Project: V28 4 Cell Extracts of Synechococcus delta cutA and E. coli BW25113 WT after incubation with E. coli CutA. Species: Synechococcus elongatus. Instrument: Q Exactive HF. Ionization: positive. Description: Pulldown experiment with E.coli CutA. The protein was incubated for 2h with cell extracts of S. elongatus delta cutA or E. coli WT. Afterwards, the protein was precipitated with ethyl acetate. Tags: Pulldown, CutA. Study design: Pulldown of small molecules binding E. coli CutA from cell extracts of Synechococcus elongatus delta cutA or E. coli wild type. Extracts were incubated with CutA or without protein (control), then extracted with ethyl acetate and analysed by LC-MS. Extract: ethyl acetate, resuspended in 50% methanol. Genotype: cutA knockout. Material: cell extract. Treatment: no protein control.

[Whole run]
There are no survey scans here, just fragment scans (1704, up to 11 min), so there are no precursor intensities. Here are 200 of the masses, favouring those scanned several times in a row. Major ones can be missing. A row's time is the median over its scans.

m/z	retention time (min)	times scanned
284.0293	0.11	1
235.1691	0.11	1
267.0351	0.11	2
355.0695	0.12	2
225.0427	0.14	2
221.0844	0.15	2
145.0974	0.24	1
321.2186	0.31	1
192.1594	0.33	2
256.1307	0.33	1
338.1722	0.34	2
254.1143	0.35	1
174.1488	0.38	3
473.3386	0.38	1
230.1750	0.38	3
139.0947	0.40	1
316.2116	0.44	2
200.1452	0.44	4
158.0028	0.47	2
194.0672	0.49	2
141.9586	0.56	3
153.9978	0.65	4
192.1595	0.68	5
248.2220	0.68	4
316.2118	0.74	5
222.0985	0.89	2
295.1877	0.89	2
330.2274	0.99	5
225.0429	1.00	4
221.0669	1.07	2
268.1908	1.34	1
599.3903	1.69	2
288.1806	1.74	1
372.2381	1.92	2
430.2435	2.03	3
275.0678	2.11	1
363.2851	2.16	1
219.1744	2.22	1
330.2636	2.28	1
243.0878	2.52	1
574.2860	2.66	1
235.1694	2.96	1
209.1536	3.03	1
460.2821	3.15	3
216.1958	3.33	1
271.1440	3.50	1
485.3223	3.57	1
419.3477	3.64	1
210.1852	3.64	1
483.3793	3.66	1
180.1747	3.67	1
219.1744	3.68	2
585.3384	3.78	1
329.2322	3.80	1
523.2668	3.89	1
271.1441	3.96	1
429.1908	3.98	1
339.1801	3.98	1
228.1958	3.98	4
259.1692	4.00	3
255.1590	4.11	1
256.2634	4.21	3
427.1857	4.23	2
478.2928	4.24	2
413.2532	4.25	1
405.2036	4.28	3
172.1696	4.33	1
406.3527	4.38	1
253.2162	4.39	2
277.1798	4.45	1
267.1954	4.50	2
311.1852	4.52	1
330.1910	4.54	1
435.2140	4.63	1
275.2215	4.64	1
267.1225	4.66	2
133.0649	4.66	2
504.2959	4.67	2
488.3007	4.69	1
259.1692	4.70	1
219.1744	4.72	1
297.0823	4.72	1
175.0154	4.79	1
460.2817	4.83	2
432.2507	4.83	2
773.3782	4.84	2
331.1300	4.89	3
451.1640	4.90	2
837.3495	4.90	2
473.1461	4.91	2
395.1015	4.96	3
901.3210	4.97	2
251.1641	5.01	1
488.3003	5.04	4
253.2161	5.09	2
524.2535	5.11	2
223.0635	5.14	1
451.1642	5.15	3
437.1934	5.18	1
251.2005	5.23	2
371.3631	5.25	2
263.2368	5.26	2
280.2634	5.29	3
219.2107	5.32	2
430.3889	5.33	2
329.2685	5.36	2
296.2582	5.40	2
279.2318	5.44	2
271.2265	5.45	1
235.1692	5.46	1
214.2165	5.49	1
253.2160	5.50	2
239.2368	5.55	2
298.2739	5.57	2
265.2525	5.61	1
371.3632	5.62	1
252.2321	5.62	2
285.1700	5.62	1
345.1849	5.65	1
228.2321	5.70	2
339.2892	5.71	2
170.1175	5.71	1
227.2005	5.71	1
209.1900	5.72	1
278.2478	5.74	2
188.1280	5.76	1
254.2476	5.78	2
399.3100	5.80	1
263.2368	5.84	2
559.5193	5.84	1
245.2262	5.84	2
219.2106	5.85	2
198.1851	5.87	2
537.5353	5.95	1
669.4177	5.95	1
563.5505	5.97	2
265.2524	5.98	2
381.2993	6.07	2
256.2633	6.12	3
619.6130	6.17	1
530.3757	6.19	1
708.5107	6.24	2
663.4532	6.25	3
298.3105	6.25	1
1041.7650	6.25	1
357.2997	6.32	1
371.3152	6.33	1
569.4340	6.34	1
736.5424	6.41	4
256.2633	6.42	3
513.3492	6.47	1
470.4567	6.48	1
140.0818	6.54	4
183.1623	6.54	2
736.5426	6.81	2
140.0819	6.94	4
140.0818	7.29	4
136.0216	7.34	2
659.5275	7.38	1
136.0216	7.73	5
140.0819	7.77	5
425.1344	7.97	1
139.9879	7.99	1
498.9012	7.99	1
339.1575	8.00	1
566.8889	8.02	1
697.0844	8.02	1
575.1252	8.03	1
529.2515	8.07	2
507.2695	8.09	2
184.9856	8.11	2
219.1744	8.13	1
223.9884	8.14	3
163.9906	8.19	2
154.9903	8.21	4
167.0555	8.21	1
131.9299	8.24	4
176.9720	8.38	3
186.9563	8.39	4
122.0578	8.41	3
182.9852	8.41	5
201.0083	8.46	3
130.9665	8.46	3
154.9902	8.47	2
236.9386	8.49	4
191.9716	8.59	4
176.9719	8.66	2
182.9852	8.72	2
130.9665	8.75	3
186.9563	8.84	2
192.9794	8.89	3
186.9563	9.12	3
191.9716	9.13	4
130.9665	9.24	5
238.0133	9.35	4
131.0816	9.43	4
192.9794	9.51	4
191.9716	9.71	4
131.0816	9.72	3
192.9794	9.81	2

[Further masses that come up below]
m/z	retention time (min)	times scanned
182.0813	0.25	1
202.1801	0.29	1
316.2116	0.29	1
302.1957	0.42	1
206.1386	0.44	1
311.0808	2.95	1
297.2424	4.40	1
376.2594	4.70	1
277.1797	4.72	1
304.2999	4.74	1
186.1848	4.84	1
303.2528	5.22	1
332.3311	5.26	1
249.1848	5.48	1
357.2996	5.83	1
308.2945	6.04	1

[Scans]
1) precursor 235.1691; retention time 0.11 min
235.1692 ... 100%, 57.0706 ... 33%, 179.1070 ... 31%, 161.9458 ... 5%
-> [M+H]+ of C15H22O2; a weak lead is 3,5-Ditert-butyl-4-hydroxybenzaldehyde, CC(C)(C)c1cc(C=O)cc(C(C)(C)C)c1O or something close to it. (p = 0.52).
Fragment ions: 235.1692 C15H23O2+ (precursor); 179.1070 C11H15O2+; 57.0706 C4H9+
Structure candidates for C15H22O2 [M+H]+, most likely first: 3,5-Ditert-butyl-4-hydroxybenzaldehyde, CC(C)(C)c1cc(C=O)cc(C(C)(C)C)c1O 48%; 3,5-Di-tert-butylsalicylaldehyde, CC(C)(C)c1cc(C=O)c(O)c(C(C)(C)C)c1 15%; not listed 37%

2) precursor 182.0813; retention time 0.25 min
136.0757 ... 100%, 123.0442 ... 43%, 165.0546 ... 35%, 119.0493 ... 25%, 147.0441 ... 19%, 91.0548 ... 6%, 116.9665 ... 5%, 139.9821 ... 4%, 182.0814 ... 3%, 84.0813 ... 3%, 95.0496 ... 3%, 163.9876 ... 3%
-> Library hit: Tyrosine; C9H11NO3; [M+H]+; NC(Cc1ccc(O)cc1)C(=O)O.
Fragment ions: 182.0814 C9H12NO3+ (precursor); 165.0546 C9H9O3+; 147.0441 C9H7O2+; 136.0757 C8H10NO+; 123.0442 C7H7O2+; 119.0493 C8H7O+; 95.0496 C6H7O+; 91.0548 C7H7+

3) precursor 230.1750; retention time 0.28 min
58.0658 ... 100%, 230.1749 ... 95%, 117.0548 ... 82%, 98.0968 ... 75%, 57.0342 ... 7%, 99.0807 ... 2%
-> [M+H]+ of C12H23NO3; best candidate, uncertain: CC1(C)CC2(CC(C)(C)N1)OCC(CO)O2. (p = 0.70).
Fragment ions: 230.1749 C12H24NO3+ (precursor); 117.0548 C5H9O3+; 98.0968 C6H12N+; 58.0658 C3H8N+; 57.0342 C3H5O+
Structure candidates for C12H23NO3 [M+H]+, most likely first: CC1(C)CC2(CC(C)(C)N1)OCC(CO)O2 70%; 8,8,10,10-tetramethyl-1,5-dioxa-9-azaspiro[5.5]undecan-3-ol, CC1(C)CC2(CC(C)(C)N1)OCC(O)CO2 7%; not listed 23%

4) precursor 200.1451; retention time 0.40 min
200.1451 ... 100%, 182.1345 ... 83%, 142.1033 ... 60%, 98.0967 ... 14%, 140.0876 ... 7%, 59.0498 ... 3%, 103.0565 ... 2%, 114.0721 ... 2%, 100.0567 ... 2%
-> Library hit: Triisopropanolamine borate; C9H18BNO3; [M+H]+; CC1CN2CC(C)OB(O1)OC(C)C2.

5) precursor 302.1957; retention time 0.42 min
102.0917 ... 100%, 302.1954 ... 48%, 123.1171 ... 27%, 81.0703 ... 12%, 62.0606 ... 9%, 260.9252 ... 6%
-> [M+H]+ of C15H27NO5, probably CC1(C)CC(OC(=O)CCC(=O)O)CC(C)(C)N1CCO. (p = 0.71).
Fragment ions: 302.1954 C15H28NO5+ (precursor); 123.1171 C9H15+; 102.0917 C5H12NO+; 81.0703 C6H9+; 62.0606 C2H8NO+
Structure candidates for C15H27NO5 [M+H]+, most likely first: CC1(C)CC(OC(=O)CCC(=O)O)CC(C)(C)N1CCO 71%; not listed 29%

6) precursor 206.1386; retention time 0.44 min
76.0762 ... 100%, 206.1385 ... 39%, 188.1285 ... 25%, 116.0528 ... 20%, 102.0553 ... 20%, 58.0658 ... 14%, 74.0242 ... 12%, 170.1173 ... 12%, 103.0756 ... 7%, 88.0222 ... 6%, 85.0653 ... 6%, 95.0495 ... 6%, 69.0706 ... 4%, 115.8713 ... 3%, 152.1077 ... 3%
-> [M+H]+ of Dexpanthenol (C9H19NO4); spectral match. N(CCCO)C(=O)C(O)C(C)(C)CO.
Fragment ions: 206.1385 C9H20NO4+ (precursor); 188.1285 C9H18NO3+; 170.1173 C9H16NO2+; 152.1077 C9H14NO+; 103.0756 C5H11O2+; 102.0553 C4H8NO2+; 95.0495 C6H7O+; 85.0653 C5H9O+; 76.0762 C3H10NO+; 74.0242 C2H4NO2+; 69.0706 C5H9+; 58.0658 C3H8N+

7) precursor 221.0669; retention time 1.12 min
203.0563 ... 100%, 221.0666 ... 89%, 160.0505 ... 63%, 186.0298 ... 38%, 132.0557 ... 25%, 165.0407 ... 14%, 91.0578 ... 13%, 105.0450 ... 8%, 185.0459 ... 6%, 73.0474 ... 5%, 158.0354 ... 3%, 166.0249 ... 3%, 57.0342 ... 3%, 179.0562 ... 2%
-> [M+H]+, C9H8N4O3, CCC(=O)c1cnc2[nH]c(=O)[nH]c(=O)c2n1, 6-propionylpteridine-2,4(1H,3H)-dione [level 2].
Fragment ions: 221.0666 C9H9N4O3+ (precursor); 203.0563 C9H7N4O2+; 185.0459 C9H5N4O+; 179.0562 C7H7N4O2+; 166.0249 C6H4N3O3+; 165.0407 C6H5N4O2+; 160.0505 C8H6N3O+; 132.0557 C7H6N3+; 105.0450 C6H5N2+; 57.0342 C3H5O+

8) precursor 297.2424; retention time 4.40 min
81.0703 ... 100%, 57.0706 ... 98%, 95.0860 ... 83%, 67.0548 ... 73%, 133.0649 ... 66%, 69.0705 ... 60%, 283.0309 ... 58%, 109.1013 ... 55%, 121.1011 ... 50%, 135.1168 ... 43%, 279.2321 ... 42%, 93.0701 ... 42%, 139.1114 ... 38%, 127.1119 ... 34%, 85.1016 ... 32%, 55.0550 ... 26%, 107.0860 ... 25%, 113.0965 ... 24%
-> Tentatively the lipid FA 18:1;O2 (C18H34O4, [M+H-H2O]+). (p = 0.52).
Fragment ions: 279.2321 C18H31O2+; 139.1114 C9H15O+; 135.1168 C10H15+; 133.0649 C9H9O+; 127.1119 C8H15O+; 121.1011 C9H13+; 113.0965 C7H13O+; 109.1013 C8H13+; 107.0860 C8H11+; 95.0860 C7H11+; 93.0701 C7H9+; 85.1016 C6H13+; 81.0703 C6H9+; 69.0705 C5H9+; 67.0548 C5H7+; 57.0706 C4H9+; 55.0550 C4H7+

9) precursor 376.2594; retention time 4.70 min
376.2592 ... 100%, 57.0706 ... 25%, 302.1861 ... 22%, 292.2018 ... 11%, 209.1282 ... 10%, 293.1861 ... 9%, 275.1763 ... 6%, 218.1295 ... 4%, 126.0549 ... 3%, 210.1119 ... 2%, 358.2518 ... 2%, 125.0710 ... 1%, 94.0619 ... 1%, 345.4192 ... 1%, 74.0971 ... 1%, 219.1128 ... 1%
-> [M+H]+ of C21H33N3O3, probably CC(C)(C)C(=O)Nc1cc(NC(=O)C(C)(C)C)cc(NC(=O)C(C)(C)C)c1. (p = 0.75).
Fragment ions: 376.2592 C21H34N3O3+ (precursor); 302.1861 C17H24N3O2+; 293.1861 C16H25N2O3+; 292.2018 C16H26N3O2+; 275.1763 C16H23N2O2+; 218.1295 C12H16N3O+; 209.1282 C11H17N2O2+; 126.0549 C6H8NO2+; 125.0710 C6H9N2O+; 57.0706 C4H9+
Structure candidates for C21H33N3O3 [M+H]+, most likely first: CC(C)(C)C(=O)Nc1cc(NC(=O)C(C)(C)C)cc(NC(=O)C(C)(C)C)c1 75%; not listed 25%

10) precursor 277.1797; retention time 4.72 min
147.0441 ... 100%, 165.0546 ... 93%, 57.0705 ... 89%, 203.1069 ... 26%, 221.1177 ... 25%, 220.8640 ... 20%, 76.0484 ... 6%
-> [M+H]+ of C17H24O3, probably 3,5-Di-tert-butyl-4-hydroxycinnamic acid, (E)-, CC(C)(C)c1cc(C=CC(=O)O)cc(C(C)(C)C)c1O. (p = 0.71).
Fragment ions: 221.1177 C13H17O3+; 203.1069 C13H15O2+; 165.0546 C9H9O3+; 147.0441 C9H7O2+ coumaroyl acylium; 57.0705 C4H9+
Structure candidates for C17H24O3 [M+H]+, most likely first: 3,5-Di-tert-butyl-4-hydroxycinnamic acid, (E)-, CC(C)(C)c1cc(C=CC(=O)O)cc(C(C)(C)C)c1O 71%; 6,8-ditert-butyl-2-hydroxy-2,3-dihydrochromen-4-one, CC(C)(C)c1cc2c(c(C(C)(C)C)c1)OC(O)CC2=O 4%; not listed 25%

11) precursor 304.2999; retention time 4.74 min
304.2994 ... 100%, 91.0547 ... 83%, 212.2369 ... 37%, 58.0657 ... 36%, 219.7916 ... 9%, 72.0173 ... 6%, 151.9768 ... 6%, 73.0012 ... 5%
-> Benzododecinium, CCCCCCCCCCCC[N+](C)(C)Cc1ccccc1 or a close isomer (C21H38N, [M]+). (p = 0.96).
Fragment ions: 304.2994 C21H38N+ (precursor); 212.2369 C14H30N+; 91.0547 C7H7+; 58.0657 C3H8N+

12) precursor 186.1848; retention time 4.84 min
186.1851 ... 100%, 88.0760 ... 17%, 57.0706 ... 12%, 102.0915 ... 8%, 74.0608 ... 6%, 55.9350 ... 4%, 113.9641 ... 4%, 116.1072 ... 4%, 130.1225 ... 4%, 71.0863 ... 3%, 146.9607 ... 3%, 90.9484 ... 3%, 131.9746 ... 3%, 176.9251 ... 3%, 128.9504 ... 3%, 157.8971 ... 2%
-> [M+H]+ of C11H23NO; a weak lead is undecanamide, CCCCCCCCCCC(N)=O or something close to it. (p = 0.70). Class: Fatty Acyls.
Fragment ions: 186.1851 C11H24NO+ (precursor); 130.1225 C7H16NO+; 116.1072 C6H14NO+; 102.0915 C5H12NO+; 88.0760 C4H10NO+; 74.0608 C3H8NO+; 71.0863 C5H11+; 57.0706 C4H9+

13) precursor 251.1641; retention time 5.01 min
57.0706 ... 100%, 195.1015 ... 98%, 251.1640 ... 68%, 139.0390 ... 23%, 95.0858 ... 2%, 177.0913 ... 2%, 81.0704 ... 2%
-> [M+H]+ of 3,5-Di-Tert-Butyl-4-Hydroxybenzoic Acid (C15H22O3); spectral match. CC(C)(C)c1cc(C(=O)O)cc(C(C)(C)C)c1O.
Fragment ions: 251.1640 C15H23O3+ (precursor); 195.1015 C11H15O3+; 177.0913 C11H13O2+; 139.0390 C7H7O3+; 57.0706 C4H9+

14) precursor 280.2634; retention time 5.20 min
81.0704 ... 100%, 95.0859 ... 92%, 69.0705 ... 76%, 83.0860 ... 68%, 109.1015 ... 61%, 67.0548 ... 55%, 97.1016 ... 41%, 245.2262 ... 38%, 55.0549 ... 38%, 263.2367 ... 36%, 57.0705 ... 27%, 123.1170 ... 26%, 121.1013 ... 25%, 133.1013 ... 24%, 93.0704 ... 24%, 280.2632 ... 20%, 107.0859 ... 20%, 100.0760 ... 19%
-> Tentatively the lipid FA 18:2 amide (C18H33NO, [M+H]+). (p = 0.66).
Fragment ions: 280.2632 C18H34NO+ (precursor); 263.2367 C18H31O+; 245.2262 C18H29+; 133.1013 C10H13+; 123.1170 C9H15+; 121.1013 C9H13+; 109.1015 C8H13+; 107.0859 C8H11+; 100.0760 C5H10NO+; 97.1016 C7H13+; 95.0859 C7H11+; 93.0704 C7H9+; 83.0860 C6H11+; 81.0704 C6H9+; 69.0705 C5H9+; 67.0548 C5H7+; 57.0705 C4H9+; 55.0549 C4H7+

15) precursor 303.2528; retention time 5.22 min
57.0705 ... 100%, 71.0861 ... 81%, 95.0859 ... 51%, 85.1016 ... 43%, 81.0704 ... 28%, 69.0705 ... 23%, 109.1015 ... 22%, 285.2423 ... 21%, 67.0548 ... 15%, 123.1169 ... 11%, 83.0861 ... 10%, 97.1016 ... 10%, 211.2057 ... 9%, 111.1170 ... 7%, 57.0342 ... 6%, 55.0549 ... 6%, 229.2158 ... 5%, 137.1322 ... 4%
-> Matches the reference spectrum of MG 14:0: C17H34O4, ion [M+H]+.
Fragment ions: 285.2423 C17H33O3+; 211.2057 C14H27O+; 137.1322 C10H17+; 123.1169 C9H15+; 111.1170 C8H15+; 109.1015 C8H13+; 97.1016 C7H13+; 95.0859 C7H11+; 85.1016 C6H13+; 83.0861 C6H11+; 81.0704 C6H9+; 71.0861 C5H11+; 69.0705 C5H9+; 67.0548 C5H7+; 57.0705 C4H9+; 57.0342 C3H5O+; 55.0549 C4H7+

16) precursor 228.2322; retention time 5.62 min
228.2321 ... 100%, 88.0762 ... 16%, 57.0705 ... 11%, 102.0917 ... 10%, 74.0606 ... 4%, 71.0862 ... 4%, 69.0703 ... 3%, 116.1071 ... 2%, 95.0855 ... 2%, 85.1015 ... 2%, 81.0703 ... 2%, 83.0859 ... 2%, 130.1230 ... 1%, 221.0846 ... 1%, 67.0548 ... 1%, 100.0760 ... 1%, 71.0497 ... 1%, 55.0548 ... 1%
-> Tetradecanamide, CCCCCCCCCCCCCC(N)=O or a close isomer (C14H29NO, [M+H]+). (p = 0.93).
Fragment ions: 228.2321 C14H30NO+ (precursor); 130.1230 C7H16NO+; 116.1071 C6H14NO+; 102.0917 C5H12NO+; 100.0760 C5H10NO+; 95.0855 C7H11+; 88.0762 C4H10NO+; 85.1015 C6H13+; 83.0859 C6H11+; 81.0703 C6H9+; 74.0606 C3H8NO+; 71.0862 C5H11+; 71.0497 C4H7O+; 69.0703 C5H9+; 67.0548 C5H7+; 57.0705 C4H9+; 55.0548 C4H7+

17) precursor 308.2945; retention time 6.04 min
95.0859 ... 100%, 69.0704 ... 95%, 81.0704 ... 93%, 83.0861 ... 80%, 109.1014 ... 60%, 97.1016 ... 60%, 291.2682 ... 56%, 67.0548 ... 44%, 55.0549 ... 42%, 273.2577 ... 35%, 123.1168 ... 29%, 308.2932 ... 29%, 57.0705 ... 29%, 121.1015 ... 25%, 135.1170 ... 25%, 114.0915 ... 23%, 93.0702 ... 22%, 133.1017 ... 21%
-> Tentatively the lipid FA 20:2 amide (C20H37NO, [M+H]+). (p = 0.59).
Fragment ions: 308.2932 C20H38NO+ (precursor); 291.2682 C20H35O+; 273.2577 C20H33+; 135.1170 C10H15+; 133.1017 C10H13+; 123.1168 C9H15+; 121.1015 C9H13+; 114.0915 C6H12NO+; 109.1014 C8H13+; 97.1016 C7H13+; 95.0859 C7H11+; 93.0702 C7H9+; 83.0861 C6H11+; 81.0704 C6H9+; 69.0704 C5H9+; 67.0548 C5H7+; 57.0705 C4H9+; 55.0549 C4H7+

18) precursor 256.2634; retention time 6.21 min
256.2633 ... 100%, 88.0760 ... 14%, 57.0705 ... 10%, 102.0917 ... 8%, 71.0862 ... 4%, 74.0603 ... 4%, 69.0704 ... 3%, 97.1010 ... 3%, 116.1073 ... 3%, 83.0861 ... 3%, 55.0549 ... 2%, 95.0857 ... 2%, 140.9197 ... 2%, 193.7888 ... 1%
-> Neutral formula C16H33NO ([M+H]+); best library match Palmitamide, SMILES CCCCCCCCCCCCCCCC(N)=O. Shorthand FA 16:0 amide. Chain isomers are possible.
Fragment ions: 256.2633 C16H34NO+ (precursor); 116.1073 C6H14NO+; 102.0917 C5H12NO+; 97.1010 C7H13+; 95.0857 C7H11+; 88.0760 C4H10NO+; 83.0861 C6H11+; 74.0603 C3H8NO+; 71.0862 C5H11+; 69.0704 C5H9+; 57.0705 C4H9+; 55.0549 C4H7+

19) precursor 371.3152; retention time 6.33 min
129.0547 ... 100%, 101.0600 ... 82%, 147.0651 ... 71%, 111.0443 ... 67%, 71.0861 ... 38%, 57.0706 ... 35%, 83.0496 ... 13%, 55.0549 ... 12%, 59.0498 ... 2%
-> Neutral formula C22H42O4 ([M+H]+); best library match Di(2-ethylhexyl) adipate, SMILES CCCCC(CC)COC(=O)CCCCC(=O)OCC(CC)CCCC.
Fragment ions: 147.0651 C6H11O4+; 129.0547 C6H9O3+; 111.0443 C6H7O2+; 101.0600 C5H9O2+; 83.0496 C5H7O+; 71.0861 C5H11+; 57.0706 C4H9+; 55.0549 C4H7+

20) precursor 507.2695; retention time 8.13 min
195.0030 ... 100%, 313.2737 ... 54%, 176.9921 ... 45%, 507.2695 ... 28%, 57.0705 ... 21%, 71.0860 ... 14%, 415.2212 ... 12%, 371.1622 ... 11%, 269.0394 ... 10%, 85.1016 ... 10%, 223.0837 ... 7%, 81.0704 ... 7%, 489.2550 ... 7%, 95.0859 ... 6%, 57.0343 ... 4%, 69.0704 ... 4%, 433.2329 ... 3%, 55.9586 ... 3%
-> [M+Na]+ of LPG 16:0, C22H45O9P. (p = 0.90).
Fragment ions: 507.2695 C22H45NaO9P+ (precursor); 313.2737 C19H37O3+; 195.0030 C3H9NaO6P+; 176.9921 C3H7NaO5P+; 95.0859 C7H11+; 85.1016 C6H13+; 81.0704 C6H9+; 71.0860 C5H11+; 57.0705 C4H9+; 57.0343 C3H5O+

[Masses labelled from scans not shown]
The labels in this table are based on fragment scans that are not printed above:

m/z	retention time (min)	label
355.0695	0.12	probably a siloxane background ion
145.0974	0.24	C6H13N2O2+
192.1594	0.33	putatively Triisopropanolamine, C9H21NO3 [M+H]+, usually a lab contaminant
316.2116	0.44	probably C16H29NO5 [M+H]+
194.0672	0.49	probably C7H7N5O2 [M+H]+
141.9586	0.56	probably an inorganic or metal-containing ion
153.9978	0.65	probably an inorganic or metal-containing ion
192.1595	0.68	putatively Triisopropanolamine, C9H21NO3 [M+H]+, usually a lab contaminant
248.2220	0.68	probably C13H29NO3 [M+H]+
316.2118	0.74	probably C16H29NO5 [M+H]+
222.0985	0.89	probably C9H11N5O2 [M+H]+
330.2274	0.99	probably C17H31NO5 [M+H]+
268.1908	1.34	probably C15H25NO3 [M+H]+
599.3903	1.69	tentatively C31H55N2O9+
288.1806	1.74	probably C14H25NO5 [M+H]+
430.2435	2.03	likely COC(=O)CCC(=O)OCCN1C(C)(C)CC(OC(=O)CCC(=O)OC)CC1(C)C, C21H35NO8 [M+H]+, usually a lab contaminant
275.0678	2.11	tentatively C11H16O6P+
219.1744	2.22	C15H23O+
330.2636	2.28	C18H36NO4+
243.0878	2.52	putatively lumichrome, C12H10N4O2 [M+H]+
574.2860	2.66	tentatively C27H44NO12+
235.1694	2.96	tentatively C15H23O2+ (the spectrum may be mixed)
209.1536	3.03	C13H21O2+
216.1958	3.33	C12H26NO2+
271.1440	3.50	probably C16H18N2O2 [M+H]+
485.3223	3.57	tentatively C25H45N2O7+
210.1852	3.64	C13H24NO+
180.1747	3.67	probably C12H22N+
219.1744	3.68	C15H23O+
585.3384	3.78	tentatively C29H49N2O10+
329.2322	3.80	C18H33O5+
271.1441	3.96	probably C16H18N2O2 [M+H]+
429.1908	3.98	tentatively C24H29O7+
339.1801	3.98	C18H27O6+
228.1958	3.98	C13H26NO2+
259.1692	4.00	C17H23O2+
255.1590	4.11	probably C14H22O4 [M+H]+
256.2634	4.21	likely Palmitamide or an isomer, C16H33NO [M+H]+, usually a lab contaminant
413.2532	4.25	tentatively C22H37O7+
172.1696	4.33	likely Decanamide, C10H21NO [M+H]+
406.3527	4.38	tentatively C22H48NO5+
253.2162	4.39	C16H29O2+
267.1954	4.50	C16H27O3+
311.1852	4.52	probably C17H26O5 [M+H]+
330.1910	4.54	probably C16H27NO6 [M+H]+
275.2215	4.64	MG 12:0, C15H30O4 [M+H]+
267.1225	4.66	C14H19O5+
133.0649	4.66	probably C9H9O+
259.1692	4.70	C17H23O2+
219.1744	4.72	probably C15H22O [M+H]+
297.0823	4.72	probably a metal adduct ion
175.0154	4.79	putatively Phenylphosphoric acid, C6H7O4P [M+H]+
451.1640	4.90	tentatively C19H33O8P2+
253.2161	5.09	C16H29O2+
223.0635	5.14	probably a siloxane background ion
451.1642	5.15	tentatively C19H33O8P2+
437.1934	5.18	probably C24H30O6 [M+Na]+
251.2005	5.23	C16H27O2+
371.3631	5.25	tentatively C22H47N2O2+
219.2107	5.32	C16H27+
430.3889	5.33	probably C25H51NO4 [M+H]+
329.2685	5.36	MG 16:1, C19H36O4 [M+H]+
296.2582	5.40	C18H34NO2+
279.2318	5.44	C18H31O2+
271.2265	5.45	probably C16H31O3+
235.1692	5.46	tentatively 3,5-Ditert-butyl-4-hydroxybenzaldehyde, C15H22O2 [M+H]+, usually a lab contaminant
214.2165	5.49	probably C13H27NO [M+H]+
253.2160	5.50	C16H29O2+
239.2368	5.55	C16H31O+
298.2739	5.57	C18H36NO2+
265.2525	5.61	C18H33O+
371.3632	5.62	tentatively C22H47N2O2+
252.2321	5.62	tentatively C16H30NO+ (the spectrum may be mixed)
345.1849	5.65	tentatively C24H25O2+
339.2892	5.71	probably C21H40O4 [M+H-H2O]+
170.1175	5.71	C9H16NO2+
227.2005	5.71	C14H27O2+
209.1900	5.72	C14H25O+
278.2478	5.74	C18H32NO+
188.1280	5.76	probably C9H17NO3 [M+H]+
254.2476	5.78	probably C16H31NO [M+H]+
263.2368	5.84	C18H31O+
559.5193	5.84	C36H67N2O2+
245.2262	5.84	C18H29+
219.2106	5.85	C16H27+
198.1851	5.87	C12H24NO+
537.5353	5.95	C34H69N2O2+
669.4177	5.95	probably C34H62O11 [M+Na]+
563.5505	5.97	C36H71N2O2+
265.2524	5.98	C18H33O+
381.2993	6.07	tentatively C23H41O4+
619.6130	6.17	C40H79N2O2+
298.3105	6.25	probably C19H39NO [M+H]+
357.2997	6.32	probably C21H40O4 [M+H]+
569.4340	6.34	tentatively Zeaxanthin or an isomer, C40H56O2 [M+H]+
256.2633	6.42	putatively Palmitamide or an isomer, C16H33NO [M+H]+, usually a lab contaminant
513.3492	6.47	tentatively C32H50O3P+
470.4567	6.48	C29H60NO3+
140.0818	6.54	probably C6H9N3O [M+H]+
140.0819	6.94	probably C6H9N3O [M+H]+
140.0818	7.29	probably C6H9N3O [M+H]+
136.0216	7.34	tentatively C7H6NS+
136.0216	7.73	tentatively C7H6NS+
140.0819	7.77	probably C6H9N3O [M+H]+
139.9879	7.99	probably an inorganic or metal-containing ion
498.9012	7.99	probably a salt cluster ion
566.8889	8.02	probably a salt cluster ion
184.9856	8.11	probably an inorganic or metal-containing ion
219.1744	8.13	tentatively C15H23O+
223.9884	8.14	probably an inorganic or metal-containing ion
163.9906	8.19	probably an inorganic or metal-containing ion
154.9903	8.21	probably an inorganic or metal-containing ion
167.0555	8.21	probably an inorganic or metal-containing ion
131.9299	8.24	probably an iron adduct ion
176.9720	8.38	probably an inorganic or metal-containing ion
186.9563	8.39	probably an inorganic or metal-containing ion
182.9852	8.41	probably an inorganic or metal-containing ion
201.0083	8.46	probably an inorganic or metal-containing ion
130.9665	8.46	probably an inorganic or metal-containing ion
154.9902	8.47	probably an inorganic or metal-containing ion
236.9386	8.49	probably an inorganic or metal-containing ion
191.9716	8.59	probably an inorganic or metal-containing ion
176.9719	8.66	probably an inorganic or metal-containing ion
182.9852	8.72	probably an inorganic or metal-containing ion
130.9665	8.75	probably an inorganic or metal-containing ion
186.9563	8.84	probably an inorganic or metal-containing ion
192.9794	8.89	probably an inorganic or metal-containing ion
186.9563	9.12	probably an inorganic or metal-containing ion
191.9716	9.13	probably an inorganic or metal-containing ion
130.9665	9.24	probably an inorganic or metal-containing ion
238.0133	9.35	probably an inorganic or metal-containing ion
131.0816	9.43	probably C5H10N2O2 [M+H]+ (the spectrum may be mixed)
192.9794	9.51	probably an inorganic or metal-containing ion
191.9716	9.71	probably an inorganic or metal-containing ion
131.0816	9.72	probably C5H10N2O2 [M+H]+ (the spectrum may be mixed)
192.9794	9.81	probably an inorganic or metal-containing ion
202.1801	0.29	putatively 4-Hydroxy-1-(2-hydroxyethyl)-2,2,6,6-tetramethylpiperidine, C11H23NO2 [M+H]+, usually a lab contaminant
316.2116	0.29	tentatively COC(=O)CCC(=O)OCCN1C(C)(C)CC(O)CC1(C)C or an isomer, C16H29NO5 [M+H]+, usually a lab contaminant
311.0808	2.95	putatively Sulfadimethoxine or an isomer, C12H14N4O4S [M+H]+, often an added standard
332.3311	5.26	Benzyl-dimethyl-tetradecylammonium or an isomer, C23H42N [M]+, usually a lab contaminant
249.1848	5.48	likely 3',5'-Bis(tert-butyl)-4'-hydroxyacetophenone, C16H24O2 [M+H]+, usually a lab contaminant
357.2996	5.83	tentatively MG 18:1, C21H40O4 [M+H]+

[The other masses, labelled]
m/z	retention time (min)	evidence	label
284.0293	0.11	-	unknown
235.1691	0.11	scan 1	tentatively 3,5-Ditert-butyl-4-hydroxybenzaldehyde or an isomer, C15H22O2 [M+H]+, usually a lab contaminant
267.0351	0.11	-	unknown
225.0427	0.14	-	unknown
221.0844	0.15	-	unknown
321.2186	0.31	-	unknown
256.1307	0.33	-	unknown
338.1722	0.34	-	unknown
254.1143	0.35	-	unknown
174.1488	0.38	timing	probably [M+H-H2O]+ of the molecule that gives 192.1594 (putatively Triisopropanolamine), usually a lab contaminant
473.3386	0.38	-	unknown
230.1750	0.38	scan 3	tentatively CC1(C)CC2(CC(C)(C)N1)OCC(CO)O2, C12H23NO3 [M+H]+
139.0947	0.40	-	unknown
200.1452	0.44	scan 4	putatively Triisopropanolamine borate, C9H18BNO3 [M+H]+, usually a lab contaminant
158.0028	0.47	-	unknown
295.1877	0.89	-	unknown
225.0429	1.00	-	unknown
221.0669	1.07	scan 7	putatively 6-propionylpteridine-2,4(1H,3H)-dione, C9H8N4O3 [M+H]+
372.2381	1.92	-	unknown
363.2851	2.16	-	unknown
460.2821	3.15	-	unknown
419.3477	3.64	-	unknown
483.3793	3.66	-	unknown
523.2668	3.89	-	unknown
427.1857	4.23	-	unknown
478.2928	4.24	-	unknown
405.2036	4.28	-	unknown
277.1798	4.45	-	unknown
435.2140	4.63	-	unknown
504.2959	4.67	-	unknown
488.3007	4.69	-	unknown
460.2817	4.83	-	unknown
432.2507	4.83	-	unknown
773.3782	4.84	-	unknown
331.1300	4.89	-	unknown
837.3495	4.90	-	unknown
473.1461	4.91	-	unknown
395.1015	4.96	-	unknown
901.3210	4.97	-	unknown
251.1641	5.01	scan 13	putatively 3,5-Di-Tert-Butyl-4-Hydroxybenzoic Acid, C15H22O3 [M+H]+, usually a lab contaminant
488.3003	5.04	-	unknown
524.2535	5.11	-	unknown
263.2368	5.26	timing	probably [M+H-NH3]+ of the molecule that gives 280.2634 (tentatively FA 18:2 amide)
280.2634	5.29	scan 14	tentatively FA 18:2 amide, C18H33NO [M+H]+
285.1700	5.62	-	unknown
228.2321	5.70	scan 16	Tetradecanamide or an isomer, C14H29NO [M+H]+, usually a lab contaminant
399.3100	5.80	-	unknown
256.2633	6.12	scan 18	putatively Palmitamide or an isomer, C16H33NO [M+H]+, usually a lab contaminant
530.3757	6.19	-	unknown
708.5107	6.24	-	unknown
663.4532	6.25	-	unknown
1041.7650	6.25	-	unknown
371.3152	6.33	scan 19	putatively Di(2-ethylhexyl) adipate, C22H42O4 [M+H]+, usually a lab contaminant
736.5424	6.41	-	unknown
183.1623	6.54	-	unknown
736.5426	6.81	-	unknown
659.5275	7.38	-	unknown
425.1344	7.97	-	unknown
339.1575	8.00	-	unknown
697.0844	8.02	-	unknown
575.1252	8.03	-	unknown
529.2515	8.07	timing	probably [M+2Na-H]+ of the molecule that gives 507.2695 (LPG 16:0)
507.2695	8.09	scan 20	LPG 16:0, C22H45O9P [M+Na]+
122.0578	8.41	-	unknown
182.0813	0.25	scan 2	putatively Tyrosine, C9H11NO3 [M+H]+
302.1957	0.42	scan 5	likely CC1(C)CC(OC(=O)CCC(=O)O)CC(C)(C)N1CCO, C15H27NO5 [M+H]+, usually a lab contaminant
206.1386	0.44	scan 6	putatively Dexpanthenol, C9H19NO4 [M+H]+
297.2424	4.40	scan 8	tentatively FA 18:1;O2, C18H34O4 [M+H-H2O]+
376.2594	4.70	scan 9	likely CC(C)(C)C(=O)Nc1cc(NC(=O)C(C)(C)C)cc(NC(=O)C(C)(C)C)c1, C21H33N3O3 [M+H]+, usually a lab contaminant
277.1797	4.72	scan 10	likely 3,5-Di-tert-butyl-4-hydroxycinnamic acid, (E)-, C17H24O3 [M+H]+, usually a lab contaminant
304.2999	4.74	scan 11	Benzododecinium or an isomer, C21H38N [M]+, usually a lab contaminant
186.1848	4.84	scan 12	tentatively undecanamide or an isomer, C11H23NO [M+H]+
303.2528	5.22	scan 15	putatively MG 14:0, C17H34O4 [M+H]+
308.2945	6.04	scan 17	tentatively FA 20:2 amide, C20H37NO [M+H]+

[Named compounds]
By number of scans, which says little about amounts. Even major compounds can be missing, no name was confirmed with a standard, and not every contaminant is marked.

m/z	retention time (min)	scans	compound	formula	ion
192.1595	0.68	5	putatively Triisopropanolamine, usually a lab contaminant	C9H21NO3	[M+H]+
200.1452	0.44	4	putatively Triisopropanolamine borate, usually a lab contaminant	C9H18BNO3	[M+H]+
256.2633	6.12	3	putatively Palmitamide or an isomer, usually a lab contaminant	C16H33NO	[M+H]+
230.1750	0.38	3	tentatively CC1(C)CC2(CC(C)(C)N1)OCC(CO)O2	C12H23NO3	[M+H]+
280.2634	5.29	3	tentatively FA 18:2 amide	C18H33NO	[M+H]+
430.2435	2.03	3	likely COC(=O)CCC(=O)OCCN1C(C)(C)CC(OC(=O)CCC(=O)OC)CC1(C)C, usually a lab contaminant	C21H35NO8	[M+H]+
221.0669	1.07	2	putatively 6-propionylpteridine-2,4(1H,3H)-dione	C9H8N4O3	[M+H]+
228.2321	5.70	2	Tetradecanamide or an isomer, usually a lab contaminant	C14H29NO	[M+H]+
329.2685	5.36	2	MG 16:1	C19H36O4	[M+H]+
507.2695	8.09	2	LPG 16:0	C22H45O9P	[M+Na]+
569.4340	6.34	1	tentatively Zeaxanthin or an isomer	C40H56O2	[M+H]+
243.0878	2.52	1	putatively lumichrome	C12H10N4O2	[M+H]+
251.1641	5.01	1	putatively 3,5-Di-Tert-Butyl-4-Hydroxybenzoic Acid, usually a lab contaminant	C15H22O3	[M+H]+
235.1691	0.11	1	tentatively 3,5-Ditert-butyl-4-hydroxybenzaldehyde or an isomer, usually a lab contaminant	C15H22O2	[M+H]+
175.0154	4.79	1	putatively Phenylphosphoric acid	C6H7O4P	[M+H]+
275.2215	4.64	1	MG 12:0	C15H30O4	[M+H]+
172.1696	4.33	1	likely Decanamide	C10H21NO	[M+H]+
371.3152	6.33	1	putatively Di(2-ethylhexyl) adipate, usually a lab contaminant	C22H42O4	[M+H]+
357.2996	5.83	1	tentatively MG 18:1	C21H40O4	[M+H]+
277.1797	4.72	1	likely 3,5-Di-tert-butyl-4-hydroxycinnamic acid, (E)-, usually a lab contaminant	C17H24O3	[M+H]+
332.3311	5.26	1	Benzyl-dimethyl-tetradecylammonium or an isomer, usually a lab contaminant	C23H42N	[M]+
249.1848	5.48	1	likely 3',5'-Bis(tert-butyl)-4'-hydroxyacetophenone, usually a lab contaminant	C16H24O2	[M+H]+
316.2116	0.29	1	tentatively COC(=O)CCC(=O)OCCN1C(C)(C)CC(O)CC1(C)C or an isomer, usually a lab contaminant	C16H29NO5	[M+H]+
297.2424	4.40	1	tentatively FA 18:1;O2	C18H34O4	[M+H-H2O]+
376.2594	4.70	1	likely CC(C)(C)C(=O)Nc1cc(NC(=O)C(C)(C)C)cc(NC(=O)C(C)(C)C)c1, usually a lab contaminant	C21H33N3O3	[M+H]+
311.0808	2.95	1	putatively Sulfadimethoxine or an isomer, often an added standard	C12H14N4O4S	[M+H]+
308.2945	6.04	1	tentatively FA 20:2 amide	C20H37NO	[M+H]+
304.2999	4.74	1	Benzododecinium or an isomer, usually a lab contaminant	C21H38N	[M]+
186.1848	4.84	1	tentatively undecanamide or an isomer	C11H23NO	[M+H]+
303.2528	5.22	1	putatively MG 14:0	C17H34O4	[M+H]+
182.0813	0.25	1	putatively Tyrosine	C9H11NO3	[M+H]+
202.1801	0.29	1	putatively 4-Hydroxy-1-(2-hydroxyethyl)-2,2,6,6-tetramethylpiperidine, usually a lab contaminant	C11H23NO2	[M+H]+
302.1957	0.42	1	likely CC1(C)CC(OC(=O)CCC(=O)O)CC(C)(C)N1CCO, usually a lab contaminant	C15H27NO5	[M+H]+
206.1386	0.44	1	putatively Dexpanthenol	C9H19NO4	[M+H]+